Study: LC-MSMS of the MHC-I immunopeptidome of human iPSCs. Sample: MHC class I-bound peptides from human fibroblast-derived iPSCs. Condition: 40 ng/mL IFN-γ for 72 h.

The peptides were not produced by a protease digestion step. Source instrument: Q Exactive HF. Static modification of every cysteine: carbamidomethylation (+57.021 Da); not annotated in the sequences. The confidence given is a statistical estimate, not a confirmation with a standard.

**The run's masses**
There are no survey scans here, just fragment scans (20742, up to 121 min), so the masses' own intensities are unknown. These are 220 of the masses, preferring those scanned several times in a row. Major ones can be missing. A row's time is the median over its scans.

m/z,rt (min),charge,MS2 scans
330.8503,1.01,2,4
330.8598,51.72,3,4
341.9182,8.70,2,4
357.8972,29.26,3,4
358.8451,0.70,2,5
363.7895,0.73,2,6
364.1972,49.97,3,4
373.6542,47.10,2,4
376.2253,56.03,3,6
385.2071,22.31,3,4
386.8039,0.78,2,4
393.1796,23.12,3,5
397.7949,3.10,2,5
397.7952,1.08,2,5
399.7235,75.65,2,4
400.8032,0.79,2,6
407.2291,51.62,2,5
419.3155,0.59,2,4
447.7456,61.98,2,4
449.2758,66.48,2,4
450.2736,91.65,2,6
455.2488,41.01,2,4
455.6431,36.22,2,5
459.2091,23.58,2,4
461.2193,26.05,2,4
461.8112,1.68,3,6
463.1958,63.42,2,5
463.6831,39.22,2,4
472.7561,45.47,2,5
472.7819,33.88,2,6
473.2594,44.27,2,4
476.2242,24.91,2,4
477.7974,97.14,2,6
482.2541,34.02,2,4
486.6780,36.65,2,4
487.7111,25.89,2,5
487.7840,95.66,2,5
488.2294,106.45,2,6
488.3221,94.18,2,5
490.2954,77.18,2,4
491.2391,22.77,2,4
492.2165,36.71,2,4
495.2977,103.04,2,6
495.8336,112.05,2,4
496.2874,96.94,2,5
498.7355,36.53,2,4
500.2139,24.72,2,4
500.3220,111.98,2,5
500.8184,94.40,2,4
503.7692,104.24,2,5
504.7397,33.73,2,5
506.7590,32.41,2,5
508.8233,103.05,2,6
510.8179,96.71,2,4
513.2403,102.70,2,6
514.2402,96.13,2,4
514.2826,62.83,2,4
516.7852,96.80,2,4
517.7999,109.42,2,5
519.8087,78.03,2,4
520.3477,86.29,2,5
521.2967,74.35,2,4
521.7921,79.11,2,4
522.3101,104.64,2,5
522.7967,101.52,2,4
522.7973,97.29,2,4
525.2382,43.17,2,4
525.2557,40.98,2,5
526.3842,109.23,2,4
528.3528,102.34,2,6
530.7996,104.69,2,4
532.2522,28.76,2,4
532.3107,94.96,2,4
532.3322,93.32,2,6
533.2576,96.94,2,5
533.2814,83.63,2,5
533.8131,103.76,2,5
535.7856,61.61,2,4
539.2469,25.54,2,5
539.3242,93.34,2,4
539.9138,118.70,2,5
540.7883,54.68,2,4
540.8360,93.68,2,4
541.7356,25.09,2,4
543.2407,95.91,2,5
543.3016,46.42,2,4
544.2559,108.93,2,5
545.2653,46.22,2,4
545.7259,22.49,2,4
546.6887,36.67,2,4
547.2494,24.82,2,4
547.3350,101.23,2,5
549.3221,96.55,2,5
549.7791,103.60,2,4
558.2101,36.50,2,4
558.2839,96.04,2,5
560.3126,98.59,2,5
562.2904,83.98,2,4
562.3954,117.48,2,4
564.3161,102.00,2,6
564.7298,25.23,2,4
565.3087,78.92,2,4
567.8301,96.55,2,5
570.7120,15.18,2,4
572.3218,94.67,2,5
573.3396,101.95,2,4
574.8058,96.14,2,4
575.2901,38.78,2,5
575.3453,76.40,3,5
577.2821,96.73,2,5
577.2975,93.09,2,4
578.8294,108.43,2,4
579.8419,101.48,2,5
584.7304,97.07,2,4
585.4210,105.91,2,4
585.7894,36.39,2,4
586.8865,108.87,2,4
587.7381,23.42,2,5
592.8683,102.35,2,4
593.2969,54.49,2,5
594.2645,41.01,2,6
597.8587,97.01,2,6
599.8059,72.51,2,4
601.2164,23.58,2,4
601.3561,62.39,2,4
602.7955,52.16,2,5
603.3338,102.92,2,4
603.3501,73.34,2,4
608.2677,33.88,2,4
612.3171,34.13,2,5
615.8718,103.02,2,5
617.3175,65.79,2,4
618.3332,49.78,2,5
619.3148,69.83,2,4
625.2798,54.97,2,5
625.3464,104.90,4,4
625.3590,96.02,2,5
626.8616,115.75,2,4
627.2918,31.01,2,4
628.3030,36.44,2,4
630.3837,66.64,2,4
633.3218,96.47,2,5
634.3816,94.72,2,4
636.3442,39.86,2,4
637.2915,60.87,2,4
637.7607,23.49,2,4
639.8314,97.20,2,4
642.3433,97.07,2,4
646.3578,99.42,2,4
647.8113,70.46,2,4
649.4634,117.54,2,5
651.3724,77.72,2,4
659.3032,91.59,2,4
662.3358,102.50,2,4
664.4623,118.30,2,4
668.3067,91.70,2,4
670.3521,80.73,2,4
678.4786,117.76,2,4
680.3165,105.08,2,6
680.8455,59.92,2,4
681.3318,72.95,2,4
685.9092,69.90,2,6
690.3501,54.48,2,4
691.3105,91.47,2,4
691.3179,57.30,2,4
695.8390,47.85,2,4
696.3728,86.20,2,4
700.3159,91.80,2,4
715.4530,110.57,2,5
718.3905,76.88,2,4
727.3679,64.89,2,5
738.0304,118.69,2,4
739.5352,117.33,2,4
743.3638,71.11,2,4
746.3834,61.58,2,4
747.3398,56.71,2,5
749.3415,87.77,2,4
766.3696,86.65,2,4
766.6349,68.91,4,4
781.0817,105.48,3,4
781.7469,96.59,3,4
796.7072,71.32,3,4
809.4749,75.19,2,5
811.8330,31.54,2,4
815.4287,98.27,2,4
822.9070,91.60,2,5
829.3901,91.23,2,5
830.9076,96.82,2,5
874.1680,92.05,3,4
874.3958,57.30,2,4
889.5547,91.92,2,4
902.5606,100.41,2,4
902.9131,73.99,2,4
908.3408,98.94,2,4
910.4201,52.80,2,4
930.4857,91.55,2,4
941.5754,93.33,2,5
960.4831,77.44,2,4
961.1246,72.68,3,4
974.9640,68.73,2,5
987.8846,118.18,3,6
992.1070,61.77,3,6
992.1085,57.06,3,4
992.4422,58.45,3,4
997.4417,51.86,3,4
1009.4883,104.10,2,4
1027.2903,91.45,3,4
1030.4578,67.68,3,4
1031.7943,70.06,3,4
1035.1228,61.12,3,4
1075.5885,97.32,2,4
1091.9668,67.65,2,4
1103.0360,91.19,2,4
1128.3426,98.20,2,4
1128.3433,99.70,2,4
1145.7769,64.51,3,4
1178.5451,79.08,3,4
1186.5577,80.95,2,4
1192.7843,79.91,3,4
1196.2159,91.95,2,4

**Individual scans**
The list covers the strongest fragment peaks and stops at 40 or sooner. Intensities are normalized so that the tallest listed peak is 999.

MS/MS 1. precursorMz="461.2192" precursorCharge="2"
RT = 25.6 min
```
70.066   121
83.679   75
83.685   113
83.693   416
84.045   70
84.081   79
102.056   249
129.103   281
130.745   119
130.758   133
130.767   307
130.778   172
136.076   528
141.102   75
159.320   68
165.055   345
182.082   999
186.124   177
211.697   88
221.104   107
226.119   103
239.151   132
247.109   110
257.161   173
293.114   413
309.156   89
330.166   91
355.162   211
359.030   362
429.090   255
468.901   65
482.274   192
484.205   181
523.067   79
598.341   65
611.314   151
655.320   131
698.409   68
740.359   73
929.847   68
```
Assigned peaks: 182.08 -> y1 +Y, 186.12 -> b2 +GK, 257.16 -> b3 +A, 482.27 -> b6 +PGA, 611.31 -> b7 +E, 740.36 -> b8 +E, 293.11 -> y2-H2O, 239.15 -> b3-H2O, 226.12 -> internal APG, 355.16 -> internal PGAE, 484.21 -> internal PGAEE, 70.07 -> imm. P, 84.05 -> imm. E-H2O, 84.08 -> imm. K-NH3, 102.06 -> imm. E, 136.08 -> imm. Y
Peptide: GKAPGAEEY (prob. 0.95)
Source protein: 2',3'-cyclic-nucleotide 3'-phosphodiesterase (CNP, P09543)

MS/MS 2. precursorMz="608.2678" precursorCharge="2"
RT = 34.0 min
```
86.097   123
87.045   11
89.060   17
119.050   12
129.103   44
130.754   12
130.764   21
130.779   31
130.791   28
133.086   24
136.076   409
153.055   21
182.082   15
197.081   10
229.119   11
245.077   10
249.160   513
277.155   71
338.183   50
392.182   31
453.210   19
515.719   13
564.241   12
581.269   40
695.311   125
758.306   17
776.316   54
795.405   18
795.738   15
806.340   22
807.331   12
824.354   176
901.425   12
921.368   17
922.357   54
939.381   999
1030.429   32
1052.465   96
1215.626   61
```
Assigned peaks: 182.08 -> y1 +Y, 338.18 -> y2 +R, 453.21 -> y3 +D, 581.27 -> y4 +Q, 695.31 -> y5 +N, 824.35 -> y6 +E, 939.38 -> y7 +D, 1052.47 -> y8 +I, 277.16 -> b2 +YI, 392.18 -> b3 +D, 564.24 -> y4-NH3, 806.34 -> y6-H2O, 807.33 -> y6-NH3, 921.37 -> y7-H2O, 922.36 -> y7-NH3, 249.16 -> a2, 229.12 -> internal ID, 245.08 -> internal DE, 86.10 -> imm. L/I, 136.08 -> imm. Y
Peptide: YIDENQDRY (prob. 0.99)
Source protein: Cytosolic non-specific dipeptidase (CNDP2, Q96KP4)

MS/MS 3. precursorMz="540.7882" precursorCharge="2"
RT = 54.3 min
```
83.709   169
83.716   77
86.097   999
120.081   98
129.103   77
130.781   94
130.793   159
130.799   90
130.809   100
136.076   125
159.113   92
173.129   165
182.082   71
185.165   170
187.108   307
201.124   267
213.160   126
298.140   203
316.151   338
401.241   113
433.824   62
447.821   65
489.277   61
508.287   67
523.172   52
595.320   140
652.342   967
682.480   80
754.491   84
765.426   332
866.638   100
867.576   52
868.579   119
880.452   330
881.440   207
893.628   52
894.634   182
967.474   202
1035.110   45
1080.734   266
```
Assigned peaks: 182.08 -> y1 +Y, 508.29 -> y4 +GIR, 595.32 -> y5 +S, 652.34 -> y6 +G, 765.43 -> y7 +I, 880.45 -> y8 +D, 201.12 -> b2 +LS, 316.15 -> b3 +D, 298.14 -> b3-H2O, 173.13 -> a2, 86.10 -> imm. L/I, 136.08 -> imm. Y
Peptide: LSDIGSGIRY (prob. 0.99)
Source protein: Inhibitor of nuclear factor kappa-B kinase subunit alpha (CHUK, O15111)

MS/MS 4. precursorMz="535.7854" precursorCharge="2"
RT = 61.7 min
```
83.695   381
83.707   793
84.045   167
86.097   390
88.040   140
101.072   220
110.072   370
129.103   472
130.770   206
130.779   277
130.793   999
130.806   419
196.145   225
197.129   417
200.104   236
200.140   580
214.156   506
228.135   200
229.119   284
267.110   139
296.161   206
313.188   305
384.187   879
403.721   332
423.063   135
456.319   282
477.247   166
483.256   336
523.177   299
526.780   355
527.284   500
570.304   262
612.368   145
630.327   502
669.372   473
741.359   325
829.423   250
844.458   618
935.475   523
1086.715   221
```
Assigned peaks: 384.19 -> y3 +HEV, 483.26 -> y4 +V, 630.33 -> y5 +F, 829.42 -> y7 +AQ, 313.19 -> b3 +QLA, 477.25 -> b8++, 229.12 -> y2-H2O, 741.36 -> y6-NH3, 296.16 -> b3-NH3, 570.30 -> b5-H2O, 669.37 -> b6-H2O, 403.72 -> b7-H2O++, 935.48 -> b8-H2O, 101.07 -> a1, 214.16 -> a2, 526.78 -> precursor-H2O++, 200.10 -> internal AQ, 267.11 -> internal HE, 84.05 -> imm. E-H2O, 86.10 -> imm. L/I, 110.07 -> imm. H
Peptide: QLAQFVHEV (prob. 0.99)
Source protein: Putative ATP-dependent DNA helicase DDX11-like protein 8 (DDX11L8, A8MPP1) (or a close relative)

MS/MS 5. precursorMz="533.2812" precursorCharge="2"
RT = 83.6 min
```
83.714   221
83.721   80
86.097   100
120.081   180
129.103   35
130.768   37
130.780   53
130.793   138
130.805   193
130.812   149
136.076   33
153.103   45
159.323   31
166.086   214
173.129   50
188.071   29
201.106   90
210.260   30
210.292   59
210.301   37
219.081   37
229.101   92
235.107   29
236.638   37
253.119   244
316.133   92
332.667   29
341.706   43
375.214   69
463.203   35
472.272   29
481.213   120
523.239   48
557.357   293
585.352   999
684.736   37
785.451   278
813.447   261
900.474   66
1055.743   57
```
Assigned peaks: 166.09 -> y1 +F, 253.12 -> y2 +S, 481.21 -> y4 +PM, 375.21 -> b3 +RAF, 472.27 -> b4 +P, 236.64 -> b4++, 585.35 -> b5 +L, 341.71 -> b6++ +P, 813.45 -> b7 +M, 900.47 -> b8 +S, 235.11 -> y2-H2O, 463.20 -> y4-H2O, 557.36 -> a5, 785.45 -> a7, 201.11 -> internal PM-CO, 219.08 -> internal MS, 229.10 -> internal PM, 316.13 -> internal PMS, 86.10 -> imm. L/I, 120.08 -> imm. F
Peptide: RAFPLPMSF (prob. 0.99)
Source protein: Sedoheptulokinase (SHPK, Q9UHJ6)

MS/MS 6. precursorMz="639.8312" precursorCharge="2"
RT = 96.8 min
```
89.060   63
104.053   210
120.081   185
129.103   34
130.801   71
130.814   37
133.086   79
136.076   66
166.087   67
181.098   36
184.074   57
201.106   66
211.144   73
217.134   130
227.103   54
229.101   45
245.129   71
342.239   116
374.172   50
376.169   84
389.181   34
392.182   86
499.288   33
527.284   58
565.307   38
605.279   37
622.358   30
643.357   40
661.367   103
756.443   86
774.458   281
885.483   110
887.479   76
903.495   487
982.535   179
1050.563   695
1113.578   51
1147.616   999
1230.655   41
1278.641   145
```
Assigned peaks: 166.09 -> y1 +F, 392.18 -> y3 +PE, 661.37 -> y5 +RL, 774.46 -> y6 +I, 903.50 -> y7 +E, 1050.56 -> y8 +F, 1147.62 -> y9 +P, 229.10 -> b2 +MP, 376.17 -> b3 +F, 887.48 -> b7, 1113.58 -> b9 +PE, 374.17 -> y3-H2O, 643.36 -> y5-H2O, 756.44 -> y6-H2O, 885.48 -> y7-H2O, 565.31 -> y9-H2O++, 201.11 -> a2, 211.14 -> internal LP, 217.13 -> internal PF-CO, 227.10 -> internal PE, 245.13 -> internal PF, 104.05 -> imm. M, 120.08 -> imm. F
Peptide: MPFEIRLPEF (prob. 0.99)
Source protein: TATA box-binding protein-like 1 (TBPL1, P62380)

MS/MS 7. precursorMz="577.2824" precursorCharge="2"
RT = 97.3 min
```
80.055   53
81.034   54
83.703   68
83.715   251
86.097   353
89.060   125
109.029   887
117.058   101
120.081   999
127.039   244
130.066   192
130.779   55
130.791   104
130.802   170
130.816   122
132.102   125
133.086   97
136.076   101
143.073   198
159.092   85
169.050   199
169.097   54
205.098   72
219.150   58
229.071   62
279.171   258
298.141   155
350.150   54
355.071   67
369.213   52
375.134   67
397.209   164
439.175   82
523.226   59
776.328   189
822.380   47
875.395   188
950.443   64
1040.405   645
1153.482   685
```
Assigned peaks: 132.10 -> y1 +L, 279.17 -> y2 +F, 350.15 -> b2 +YW, 776.33 -> b6, 875.40 -> b7 +V, 298.14 -> internal EPA, 397.21 -> internal PAEV, 86.10 -> imm. L/I, 120.08 -> imm. F, 136.08 -> imm. Y, 159.09 -> imm. W
Peptide: YWEPAEVFL (prob. 0.99)
Source protein: DDB1- and CUL4-associated factor 1 (DCAF1, Q9Y4B6)

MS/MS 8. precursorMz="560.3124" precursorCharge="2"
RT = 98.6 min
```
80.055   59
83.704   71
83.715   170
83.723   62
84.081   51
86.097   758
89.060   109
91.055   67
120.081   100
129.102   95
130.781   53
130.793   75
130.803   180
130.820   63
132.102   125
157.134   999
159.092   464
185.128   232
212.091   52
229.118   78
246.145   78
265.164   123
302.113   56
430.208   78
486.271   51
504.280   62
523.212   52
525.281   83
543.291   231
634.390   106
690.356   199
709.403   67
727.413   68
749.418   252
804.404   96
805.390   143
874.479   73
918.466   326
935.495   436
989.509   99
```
Assigned peaks: 132.10 -> y1 +L, 246.15 -> y2 +N, 634.39 -> y5 +KLF, 749.42 -> y6 +D, 935.50 -> y7 +W, 185.13 -> b2 +AL, 727.41 -> b6, 874.48 -> b7 +F, 229.12 -> y2-NH3, 918.47 -> y7-NH3, 709.40 -> b6-H2O, 157.13 -> a2, 302.11 -> internal WD, 430.21 -> internal WDK, 504.28 -> internal DKLF, 543.29 -> internal LWDK, 84.08 -> imm. K-NH3, 86.10 -> imm. L/I, 120.08 -> imm. F, 159.09 -> imm. W
Peptide: ALWDKLFNL (prob. 0.99)
Source protein: Nesprin-2 (SYNE2, Q8WXH0)

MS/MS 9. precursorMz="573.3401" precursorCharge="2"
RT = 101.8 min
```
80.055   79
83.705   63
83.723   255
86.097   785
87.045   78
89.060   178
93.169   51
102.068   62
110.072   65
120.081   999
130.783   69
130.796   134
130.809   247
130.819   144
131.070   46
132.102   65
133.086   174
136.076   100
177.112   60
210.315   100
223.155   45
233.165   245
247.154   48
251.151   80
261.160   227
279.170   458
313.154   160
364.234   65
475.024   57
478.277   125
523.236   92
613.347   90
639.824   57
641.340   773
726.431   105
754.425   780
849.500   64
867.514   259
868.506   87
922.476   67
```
Assigned peaks: 132.10 -> y1 +L, 279.17 -> y2 +F, 251.15 -> b2 +HL, 364.23 -> b3 +I, 478.28 -> b4 +N, 641.34 -> b5 +Y, 754.43 -> b6 +I, 867.51 -> b7 +I, 261.16 -> y2-H2O, 849.50 -> b7-H2O, 223.16 -> a2, 613.35 -> a5, 726.43 -> a6, 86.10 -> imm. L/I, 110.07 -> imm. H, 120.08 -> imm. F, 136.08 -> imm. Y
Peptide: HLINYIIFL (prob. 0.99)
Source protein: Transmembrane protein 41B (TMEM41B, Q5BJD5)

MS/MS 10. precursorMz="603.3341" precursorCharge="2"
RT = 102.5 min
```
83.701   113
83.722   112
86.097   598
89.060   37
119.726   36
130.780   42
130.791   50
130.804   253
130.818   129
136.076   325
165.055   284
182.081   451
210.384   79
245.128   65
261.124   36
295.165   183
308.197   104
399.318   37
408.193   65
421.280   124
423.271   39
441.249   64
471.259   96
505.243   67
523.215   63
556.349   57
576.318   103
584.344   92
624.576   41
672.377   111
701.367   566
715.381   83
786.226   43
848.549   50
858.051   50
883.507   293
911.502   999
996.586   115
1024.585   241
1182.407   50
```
Assigned peaks: 182.08 -> y1 +Y, 295.17 -> y2 +L, 261.12 -> b2 +YP, 408.19 -> b3 +F, 505.24 -> b4 +P, 701.37 -> b6 +VP, 911.50 -> b8 +PL, 1024.59 -> b9 +L, 883.51 -> a8, 996.59 -> a9, 245.13 -> internal PF, 308.20 -> internal PPL, 421.28 -> internal PPLL, 441.25 -> internal PFPV, 86.10 -> imm. L/I, 136.08 -> imm. Y
Peptide: YPFPVPPLLY (prob. 0.99)
Source protein: Double-stranded RNA-binding protein Staufen homolog 1 (STAU1, O95793)

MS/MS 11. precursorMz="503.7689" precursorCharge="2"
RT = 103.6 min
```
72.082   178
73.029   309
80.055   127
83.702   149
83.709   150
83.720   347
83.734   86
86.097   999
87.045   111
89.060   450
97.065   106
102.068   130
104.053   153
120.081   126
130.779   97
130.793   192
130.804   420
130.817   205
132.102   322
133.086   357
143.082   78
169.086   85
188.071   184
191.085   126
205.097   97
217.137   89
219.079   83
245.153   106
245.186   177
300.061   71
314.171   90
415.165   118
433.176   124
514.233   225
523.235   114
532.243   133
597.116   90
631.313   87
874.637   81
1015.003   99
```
Assigned peaks: 132.10 -> y1 +L, 245.19 -> y2 +L, 219.08 -> b2 +SM, 433.18 -> b4 +VD, 532.24 -> b5 +V, 631.31 -> b6 +V, 415.17 -> b4-H2O, 514.23 -> b5-H2O, 191.09 -> a2, 314.17 -> internal VDV, 72.08 -> imm. V, 86.10 -> imm. L/I, 104.05 -> imm. M
Peptide: SMVDVVMLL (prob. 0.99)
Source protein: Large proline-rich protein BAG6 (BAG6, P46379)

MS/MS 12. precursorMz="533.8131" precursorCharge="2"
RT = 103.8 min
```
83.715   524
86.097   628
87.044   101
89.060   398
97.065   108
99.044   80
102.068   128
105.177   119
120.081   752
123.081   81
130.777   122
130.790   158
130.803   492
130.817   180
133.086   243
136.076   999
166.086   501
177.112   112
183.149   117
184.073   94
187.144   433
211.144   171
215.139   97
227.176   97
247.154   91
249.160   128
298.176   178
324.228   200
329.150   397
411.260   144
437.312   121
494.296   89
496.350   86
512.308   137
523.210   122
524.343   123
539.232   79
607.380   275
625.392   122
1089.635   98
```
Assigned peaks: 166.09 -> y1 +F, 329.15 -> y2 +Y, 215.14 -> b2 +TI, 512.31 -> b5 +SPI, 625.39 -> b6 +I, 494.30 -> b5-H2O, 607.38 -> b6-H2O, 187.14 -> a2, 183.15 -> internal PI-CO, 211.14 -> internal PI, 227.18 -> internal II, 298.18 -> internal ISP, 324.23 -> internal PII, 411.26 -> internal ISPI, 437.31 -> internal PIIL, 86.10 -> imm. L/I, 120.08 -> imm. F, 136.08 -> imm. Y
Peptide: TISPIILYF (prob. 0.99)
Source protein: ORM1-like protein 1 (ORMDL1, Q9P0S3)

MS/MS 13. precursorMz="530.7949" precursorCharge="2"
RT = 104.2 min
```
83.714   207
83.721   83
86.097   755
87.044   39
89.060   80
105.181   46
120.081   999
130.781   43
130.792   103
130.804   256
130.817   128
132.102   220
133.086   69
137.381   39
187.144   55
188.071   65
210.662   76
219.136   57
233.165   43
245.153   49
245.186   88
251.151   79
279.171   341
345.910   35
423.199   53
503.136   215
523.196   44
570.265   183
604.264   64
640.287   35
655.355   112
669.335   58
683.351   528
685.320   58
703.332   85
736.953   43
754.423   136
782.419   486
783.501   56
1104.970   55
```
Assigned peaks: 132.10 -> y1 +L, 279.17 -> y2 +F, 251.15 -> b2 +HL, 423.20 -> b4 +GD, 570.27 -> b5 +F, 683.35 -> b6 +L, 782.42 -> b7 +V, 655.36 -> a6, 754.42 -> a7, 86.10 -> imm. L/I, 120.08 -> imm. F
Peptide: HLGDFLVFL (prob. 0.99)
Source protein: Probable E3 ubiquitin-protein ligase HERC1 (HERC1, Q15751)

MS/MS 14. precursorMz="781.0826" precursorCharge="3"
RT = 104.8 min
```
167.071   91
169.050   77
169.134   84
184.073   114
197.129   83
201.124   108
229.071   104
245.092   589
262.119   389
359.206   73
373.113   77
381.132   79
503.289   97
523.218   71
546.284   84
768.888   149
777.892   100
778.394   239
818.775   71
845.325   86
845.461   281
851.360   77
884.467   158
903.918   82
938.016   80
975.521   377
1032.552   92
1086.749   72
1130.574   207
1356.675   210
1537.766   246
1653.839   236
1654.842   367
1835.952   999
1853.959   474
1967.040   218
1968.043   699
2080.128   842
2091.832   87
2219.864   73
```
Assigned peaks: 262.12 -> y2 +WG, 845.46 -> b8, 1130.57 -> b11 +PGM, 1356.68 -> b13 +PE, 777.89 -> b15++ +PT, 1653.84 -> b16 +V, 1853.96 -> b18 +LS, 1967.04 -> b19 +L, 2080.13 -> b20 +L, 768.89 -> b15-H2O++, 1835.95 -> b18-H2O, 975.52 -> b19-NH3++, 201.12 -> internal TV, 1654.84 -> b16 M+1
Peptide: LGFKRGADPGMPEPTVLSLLWG (prob. 0.90)
Source protein: Mitochondrial import receptor subunit TOM7 homolog (TOMM7, Q9P0U1)

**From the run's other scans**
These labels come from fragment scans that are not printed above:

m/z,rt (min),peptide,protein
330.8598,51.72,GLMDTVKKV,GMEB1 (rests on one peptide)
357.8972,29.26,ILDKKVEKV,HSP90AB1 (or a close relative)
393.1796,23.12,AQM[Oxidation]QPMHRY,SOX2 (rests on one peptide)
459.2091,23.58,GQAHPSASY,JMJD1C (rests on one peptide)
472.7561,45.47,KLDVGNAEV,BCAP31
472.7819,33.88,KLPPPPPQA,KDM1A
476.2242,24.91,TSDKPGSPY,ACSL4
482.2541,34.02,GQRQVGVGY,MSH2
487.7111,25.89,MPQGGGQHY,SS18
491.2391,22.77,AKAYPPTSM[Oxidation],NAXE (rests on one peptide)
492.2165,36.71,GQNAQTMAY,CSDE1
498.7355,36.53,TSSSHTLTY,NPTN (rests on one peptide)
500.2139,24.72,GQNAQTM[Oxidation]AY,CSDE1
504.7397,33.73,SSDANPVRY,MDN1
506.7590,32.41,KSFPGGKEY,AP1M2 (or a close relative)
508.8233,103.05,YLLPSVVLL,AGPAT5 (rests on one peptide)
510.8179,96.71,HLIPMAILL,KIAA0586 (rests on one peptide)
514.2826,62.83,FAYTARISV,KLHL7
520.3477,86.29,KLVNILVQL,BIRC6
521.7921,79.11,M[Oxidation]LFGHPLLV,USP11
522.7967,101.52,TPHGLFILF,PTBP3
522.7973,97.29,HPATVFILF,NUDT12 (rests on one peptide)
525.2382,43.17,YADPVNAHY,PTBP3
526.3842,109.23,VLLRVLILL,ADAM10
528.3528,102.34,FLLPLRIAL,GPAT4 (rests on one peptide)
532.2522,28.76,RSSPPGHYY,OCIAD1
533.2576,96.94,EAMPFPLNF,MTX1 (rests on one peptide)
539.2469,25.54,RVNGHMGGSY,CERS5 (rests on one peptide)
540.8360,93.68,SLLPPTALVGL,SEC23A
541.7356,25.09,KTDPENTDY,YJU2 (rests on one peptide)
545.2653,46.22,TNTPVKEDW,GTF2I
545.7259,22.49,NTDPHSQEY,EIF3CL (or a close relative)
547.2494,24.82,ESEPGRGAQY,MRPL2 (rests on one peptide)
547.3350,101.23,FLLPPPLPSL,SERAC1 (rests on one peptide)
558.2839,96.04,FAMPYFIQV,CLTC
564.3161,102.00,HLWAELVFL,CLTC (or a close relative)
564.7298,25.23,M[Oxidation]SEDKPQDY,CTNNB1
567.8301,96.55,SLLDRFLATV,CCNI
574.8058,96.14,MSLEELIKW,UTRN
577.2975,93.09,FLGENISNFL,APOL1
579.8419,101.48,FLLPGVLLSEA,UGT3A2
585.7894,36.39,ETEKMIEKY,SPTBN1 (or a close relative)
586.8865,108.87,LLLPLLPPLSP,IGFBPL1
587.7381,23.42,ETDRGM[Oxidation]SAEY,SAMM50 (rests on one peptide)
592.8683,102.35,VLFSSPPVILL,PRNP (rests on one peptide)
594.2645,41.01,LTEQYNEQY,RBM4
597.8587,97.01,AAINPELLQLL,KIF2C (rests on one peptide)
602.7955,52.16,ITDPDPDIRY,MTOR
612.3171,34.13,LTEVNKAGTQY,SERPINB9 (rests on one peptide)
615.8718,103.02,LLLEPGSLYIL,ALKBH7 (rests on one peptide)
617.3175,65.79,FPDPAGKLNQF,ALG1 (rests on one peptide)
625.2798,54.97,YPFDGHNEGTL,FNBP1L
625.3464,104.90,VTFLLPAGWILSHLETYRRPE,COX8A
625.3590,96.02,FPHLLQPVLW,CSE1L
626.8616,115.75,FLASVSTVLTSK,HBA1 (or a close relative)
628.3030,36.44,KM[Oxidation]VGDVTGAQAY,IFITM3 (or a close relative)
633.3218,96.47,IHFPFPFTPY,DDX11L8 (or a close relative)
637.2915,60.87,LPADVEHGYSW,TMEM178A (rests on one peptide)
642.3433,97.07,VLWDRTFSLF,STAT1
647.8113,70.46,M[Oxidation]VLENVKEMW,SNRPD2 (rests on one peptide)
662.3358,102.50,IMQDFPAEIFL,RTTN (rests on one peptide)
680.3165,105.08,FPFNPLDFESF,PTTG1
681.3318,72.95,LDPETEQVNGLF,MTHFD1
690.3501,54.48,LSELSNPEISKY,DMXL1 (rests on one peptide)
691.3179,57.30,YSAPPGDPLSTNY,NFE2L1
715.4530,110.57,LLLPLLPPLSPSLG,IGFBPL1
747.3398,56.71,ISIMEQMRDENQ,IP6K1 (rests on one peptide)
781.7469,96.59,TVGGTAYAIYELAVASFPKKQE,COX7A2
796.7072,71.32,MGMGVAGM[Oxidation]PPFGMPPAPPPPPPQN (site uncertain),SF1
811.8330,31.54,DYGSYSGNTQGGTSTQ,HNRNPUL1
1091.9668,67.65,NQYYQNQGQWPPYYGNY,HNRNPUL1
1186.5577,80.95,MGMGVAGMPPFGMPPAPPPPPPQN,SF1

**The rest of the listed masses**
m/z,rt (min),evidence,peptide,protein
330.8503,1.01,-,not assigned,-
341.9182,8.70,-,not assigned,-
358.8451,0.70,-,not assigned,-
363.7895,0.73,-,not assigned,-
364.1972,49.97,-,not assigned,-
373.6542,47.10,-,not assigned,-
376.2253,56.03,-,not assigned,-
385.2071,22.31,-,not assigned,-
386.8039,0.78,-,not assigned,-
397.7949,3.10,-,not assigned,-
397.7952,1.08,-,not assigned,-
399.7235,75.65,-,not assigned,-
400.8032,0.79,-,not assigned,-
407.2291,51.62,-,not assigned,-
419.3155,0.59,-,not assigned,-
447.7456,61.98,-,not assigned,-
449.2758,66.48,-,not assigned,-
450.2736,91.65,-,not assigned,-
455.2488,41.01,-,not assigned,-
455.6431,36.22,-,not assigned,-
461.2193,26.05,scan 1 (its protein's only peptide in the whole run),GKAPGAEEY,CNP (rests on one peptide)
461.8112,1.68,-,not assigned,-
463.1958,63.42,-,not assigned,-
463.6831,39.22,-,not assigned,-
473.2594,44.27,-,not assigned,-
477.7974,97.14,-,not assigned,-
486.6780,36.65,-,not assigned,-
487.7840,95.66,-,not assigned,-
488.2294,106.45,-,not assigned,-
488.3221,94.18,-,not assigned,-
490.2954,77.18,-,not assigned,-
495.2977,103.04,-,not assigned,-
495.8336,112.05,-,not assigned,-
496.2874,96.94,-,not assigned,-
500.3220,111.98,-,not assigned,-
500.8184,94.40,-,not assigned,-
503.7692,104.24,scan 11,SMVDVVMLL,BAG6
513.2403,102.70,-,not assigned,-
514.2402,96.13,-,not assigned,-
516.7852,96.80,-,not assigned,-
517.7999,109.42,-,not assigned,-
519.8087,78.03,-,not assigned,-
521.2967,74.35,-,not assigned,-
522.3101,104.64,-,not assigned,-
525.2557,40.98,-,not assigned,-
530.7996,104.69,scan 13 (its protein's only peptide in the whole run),HLGDFLVFL,HERC1 (rests on one peptide)
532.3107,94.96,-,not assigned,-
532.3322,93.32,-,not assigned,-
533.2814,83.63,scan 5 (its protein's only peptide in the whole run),RAFPLPMSF,SHPK (rests on one peptide)
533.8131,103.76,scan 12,TISPIILYF,ORMDL1
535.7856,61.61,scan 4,QLAQFVHEV,DDX11L8 (or a close relative)
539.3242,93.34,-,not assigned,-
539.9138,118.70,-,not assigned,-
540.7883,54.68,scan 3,LSDIGSGIRY,CHUK
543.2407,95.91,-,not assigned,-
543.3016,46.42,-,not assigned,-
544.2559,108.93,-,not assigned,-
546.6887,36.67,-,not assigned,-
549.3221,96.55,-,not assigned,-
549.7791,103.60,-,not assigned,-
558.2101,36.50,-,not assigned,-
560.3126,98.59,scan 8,ALWDKLFNL,SYNE2
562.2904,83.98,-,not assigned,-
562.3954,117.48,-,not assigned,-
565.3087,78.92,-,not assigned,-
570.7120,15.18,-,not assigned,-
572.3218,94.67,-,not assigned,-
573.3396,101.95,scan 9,HLINYIIFL,TMEM41B
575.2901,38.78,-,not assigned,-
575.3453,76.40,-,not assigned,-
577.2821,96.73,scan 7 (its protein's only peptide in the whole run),YWEPAEVFL,DCAF1 (rests on one peptide)
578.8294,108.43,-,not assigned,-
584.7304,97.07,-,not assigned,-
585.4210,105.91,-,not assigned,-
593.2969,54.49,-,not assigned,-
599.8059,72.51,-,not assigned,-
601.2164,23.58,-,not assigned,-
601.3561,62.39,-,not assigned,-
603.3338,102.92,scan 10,YPFPVPPLLY,STAU1
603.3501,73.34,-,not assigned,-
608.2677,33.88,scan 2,YIDENQDRY,CNDP2
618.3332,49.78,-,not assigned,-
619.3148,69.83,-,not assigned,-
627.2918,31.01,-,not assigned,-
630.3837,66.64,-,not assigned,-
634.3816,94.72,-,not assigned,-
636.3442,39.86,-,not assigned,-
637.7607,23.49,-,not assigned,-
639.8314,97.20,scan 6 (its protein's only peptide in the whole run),MPFEIRLPEF,TBPL1 (rests on one peptide)
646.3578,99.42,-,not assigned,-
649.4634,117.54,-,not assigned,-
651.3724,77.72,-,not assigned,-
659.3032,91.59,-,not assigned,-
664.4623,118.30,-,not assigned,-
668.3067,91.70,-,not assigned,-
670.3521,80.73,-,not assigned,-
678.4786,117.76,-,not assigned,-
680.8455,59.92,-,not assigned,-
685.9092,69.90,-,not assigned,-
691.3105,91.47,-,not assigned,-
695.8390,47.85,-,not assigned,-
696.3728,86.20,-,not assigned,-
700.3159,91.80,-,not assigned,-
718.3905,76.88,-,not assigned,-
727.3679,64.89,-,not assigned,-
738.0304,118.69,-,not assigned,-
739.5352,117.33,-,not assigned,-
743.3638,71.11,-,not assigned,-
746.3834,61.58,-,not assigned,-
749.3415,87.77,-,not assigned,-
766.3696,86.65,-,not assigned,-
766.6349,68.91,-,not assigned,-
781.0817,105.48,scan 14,LGFKRGADPGMPEPTVLSLLWG,TOMM7
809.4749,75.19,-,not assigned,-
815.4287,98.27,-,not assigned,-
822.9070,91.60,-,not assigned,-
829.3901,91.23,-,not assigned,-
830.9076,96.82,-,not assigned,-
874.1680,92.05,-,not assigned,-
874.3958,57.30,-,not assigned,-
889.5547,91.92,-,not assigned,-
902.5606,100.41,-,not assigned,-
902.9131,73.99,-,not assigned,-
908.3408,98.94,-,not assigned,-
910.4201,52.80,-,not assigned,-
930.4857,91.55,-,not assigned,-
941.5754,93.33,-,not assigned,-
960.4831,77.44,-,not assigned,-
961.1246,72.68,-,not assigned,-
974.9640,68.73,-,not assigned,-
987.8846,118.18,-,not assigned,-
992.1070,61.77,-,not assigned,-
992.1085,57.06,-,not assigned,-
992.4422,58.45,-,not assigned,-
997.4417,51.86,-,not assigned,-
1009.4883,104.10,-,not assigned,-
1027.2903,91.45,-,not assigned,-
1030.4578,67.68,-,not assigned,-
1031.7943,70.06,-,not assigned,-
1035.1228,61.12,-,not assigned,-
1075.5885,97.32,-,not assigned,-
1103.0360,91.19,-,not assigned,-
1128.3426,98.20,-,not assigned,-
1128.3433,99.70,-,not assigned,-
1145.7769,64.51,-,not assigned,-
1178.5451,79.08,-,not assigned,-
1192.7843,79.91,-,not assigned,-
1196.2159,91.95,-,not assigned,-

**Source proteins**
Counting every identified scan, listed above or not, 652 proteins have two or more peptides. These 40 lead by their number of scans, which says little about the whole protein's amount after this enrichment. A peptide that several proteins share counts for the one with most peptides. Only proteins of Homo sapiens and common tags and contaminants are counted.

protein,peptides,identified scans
"Heterogeneous nuclear ribonucleoprotein U-like protein 1 (HNRNPUL1, Q9BUJ2)",10,26
"Splicing factor 1 (SF1, Q15637)",3,25
"Actin, cytoplasmic 2 (ACTG1, P63261) (or a close relative)",10,22
"Immunoglobulin G-binding protein A (spa, P38507, Staphylococcus aureus), a common contaminant",17,20
"Heat shock protein HSP 90-beta (HSP90AB1, P08238)",12,19
"Pre-mRNA-processing-splicing factor 8 (PRPF8, Q6P2Q9)",11,16
"Signal transducer and activator of transcription 1-alpha/beta (STAT1, P42224)",8,16
"Exportin-5 (XPO5, Q9HAV4)",3,16
"Fatty acid synthase (FASN, P49327)",12,15
"Cytoplasmic dynein 1 heavy chain 1 (DYNC1H1, Q14204)",11,15
"Clathrin heavy chain 1 (CLTC, Q00610)",9,15
"Keratin, type II cytoskeletal 8 (KRT8, P05787)",9,15
"Heterogeneous nuclear ribonucleoprotein U (HNRNPU, Q00839)",7,15
"Receptor-type tyrosine-protein phosphatase zeta (PTPRZ1, P23471)",10,14
"Interferon-induced transmembrane protein 3 (IFITM3, Q01628) (or a close relative)",7,14
"Protein SSXT (SS18, Q15532)",3,14
"Midasin (MDN1, Q9NU22)",9,13
"C-1-tetrahydrofolate synthase, cytoplasmic (MTHFD1, P11586)",8,13
"Elongation factor 2 (EEF2, P13639)",8,13
"Eukaryotic translation initiation factor 3 subunit C-like protein (EIF3CL, B5ME19) (or a close relative)",7,13
"Acyl-CoA 6-desaturase (FADS2, O95864)",6,13
"Large ribosomal subunit protein eL19 (RPL19, P84098)",4,13
"Ubiquitin carboxyl-terminal hydrolase 9X (USP9X, Q93008)",9,12
"Ubiquitin carboxyl-terminal hydrolase 11 (USP11, P51784)",8,12
"Tubulin beta chain (TUBB, P07437)",8,11
"Hemoglobin subunit beta (HBB, P68871)",6,11
"HLA class I histocompatibility antigen, A alpha chain (HLA-A, P04439)",5,11
"Cytochrome c oxidase subunit 8A, mitochondrial (COX8A, P10176)",3,11
"Ubiquitin-conjugating enzyme E2 C (UBE2C, O00762)",9,10
"Probable ATP-dependent RNA helicase DDX5 (DDX5, P17844)",6,10
"Hemoglobin subunit alpha (HBA1, P69905)",4,10
"Exportin-2 (CSE1L, P55060)",4,10
"Cold shock domain-containing protein E1 (CSDE1, O75534)",2,10
"Securin (PTTG1, O95997)",2,10
"Kinesin-like protein KIF1A (KIF1A, Q12756)",7,9
"Nucleolar protein 56 (NOP56, O00567)",6,9
"General transcription factor II-I (GTF2I, P78347)",6,9
"Heat shock cognate 71 kDa protein (HSPA8, P11142)",6,9
"Lysine-specific histone demethylase 1A (KDM1A, O60341)",4,9
"Serine/threonine-protein kinase mTOR (MTOR, P42345)",4,9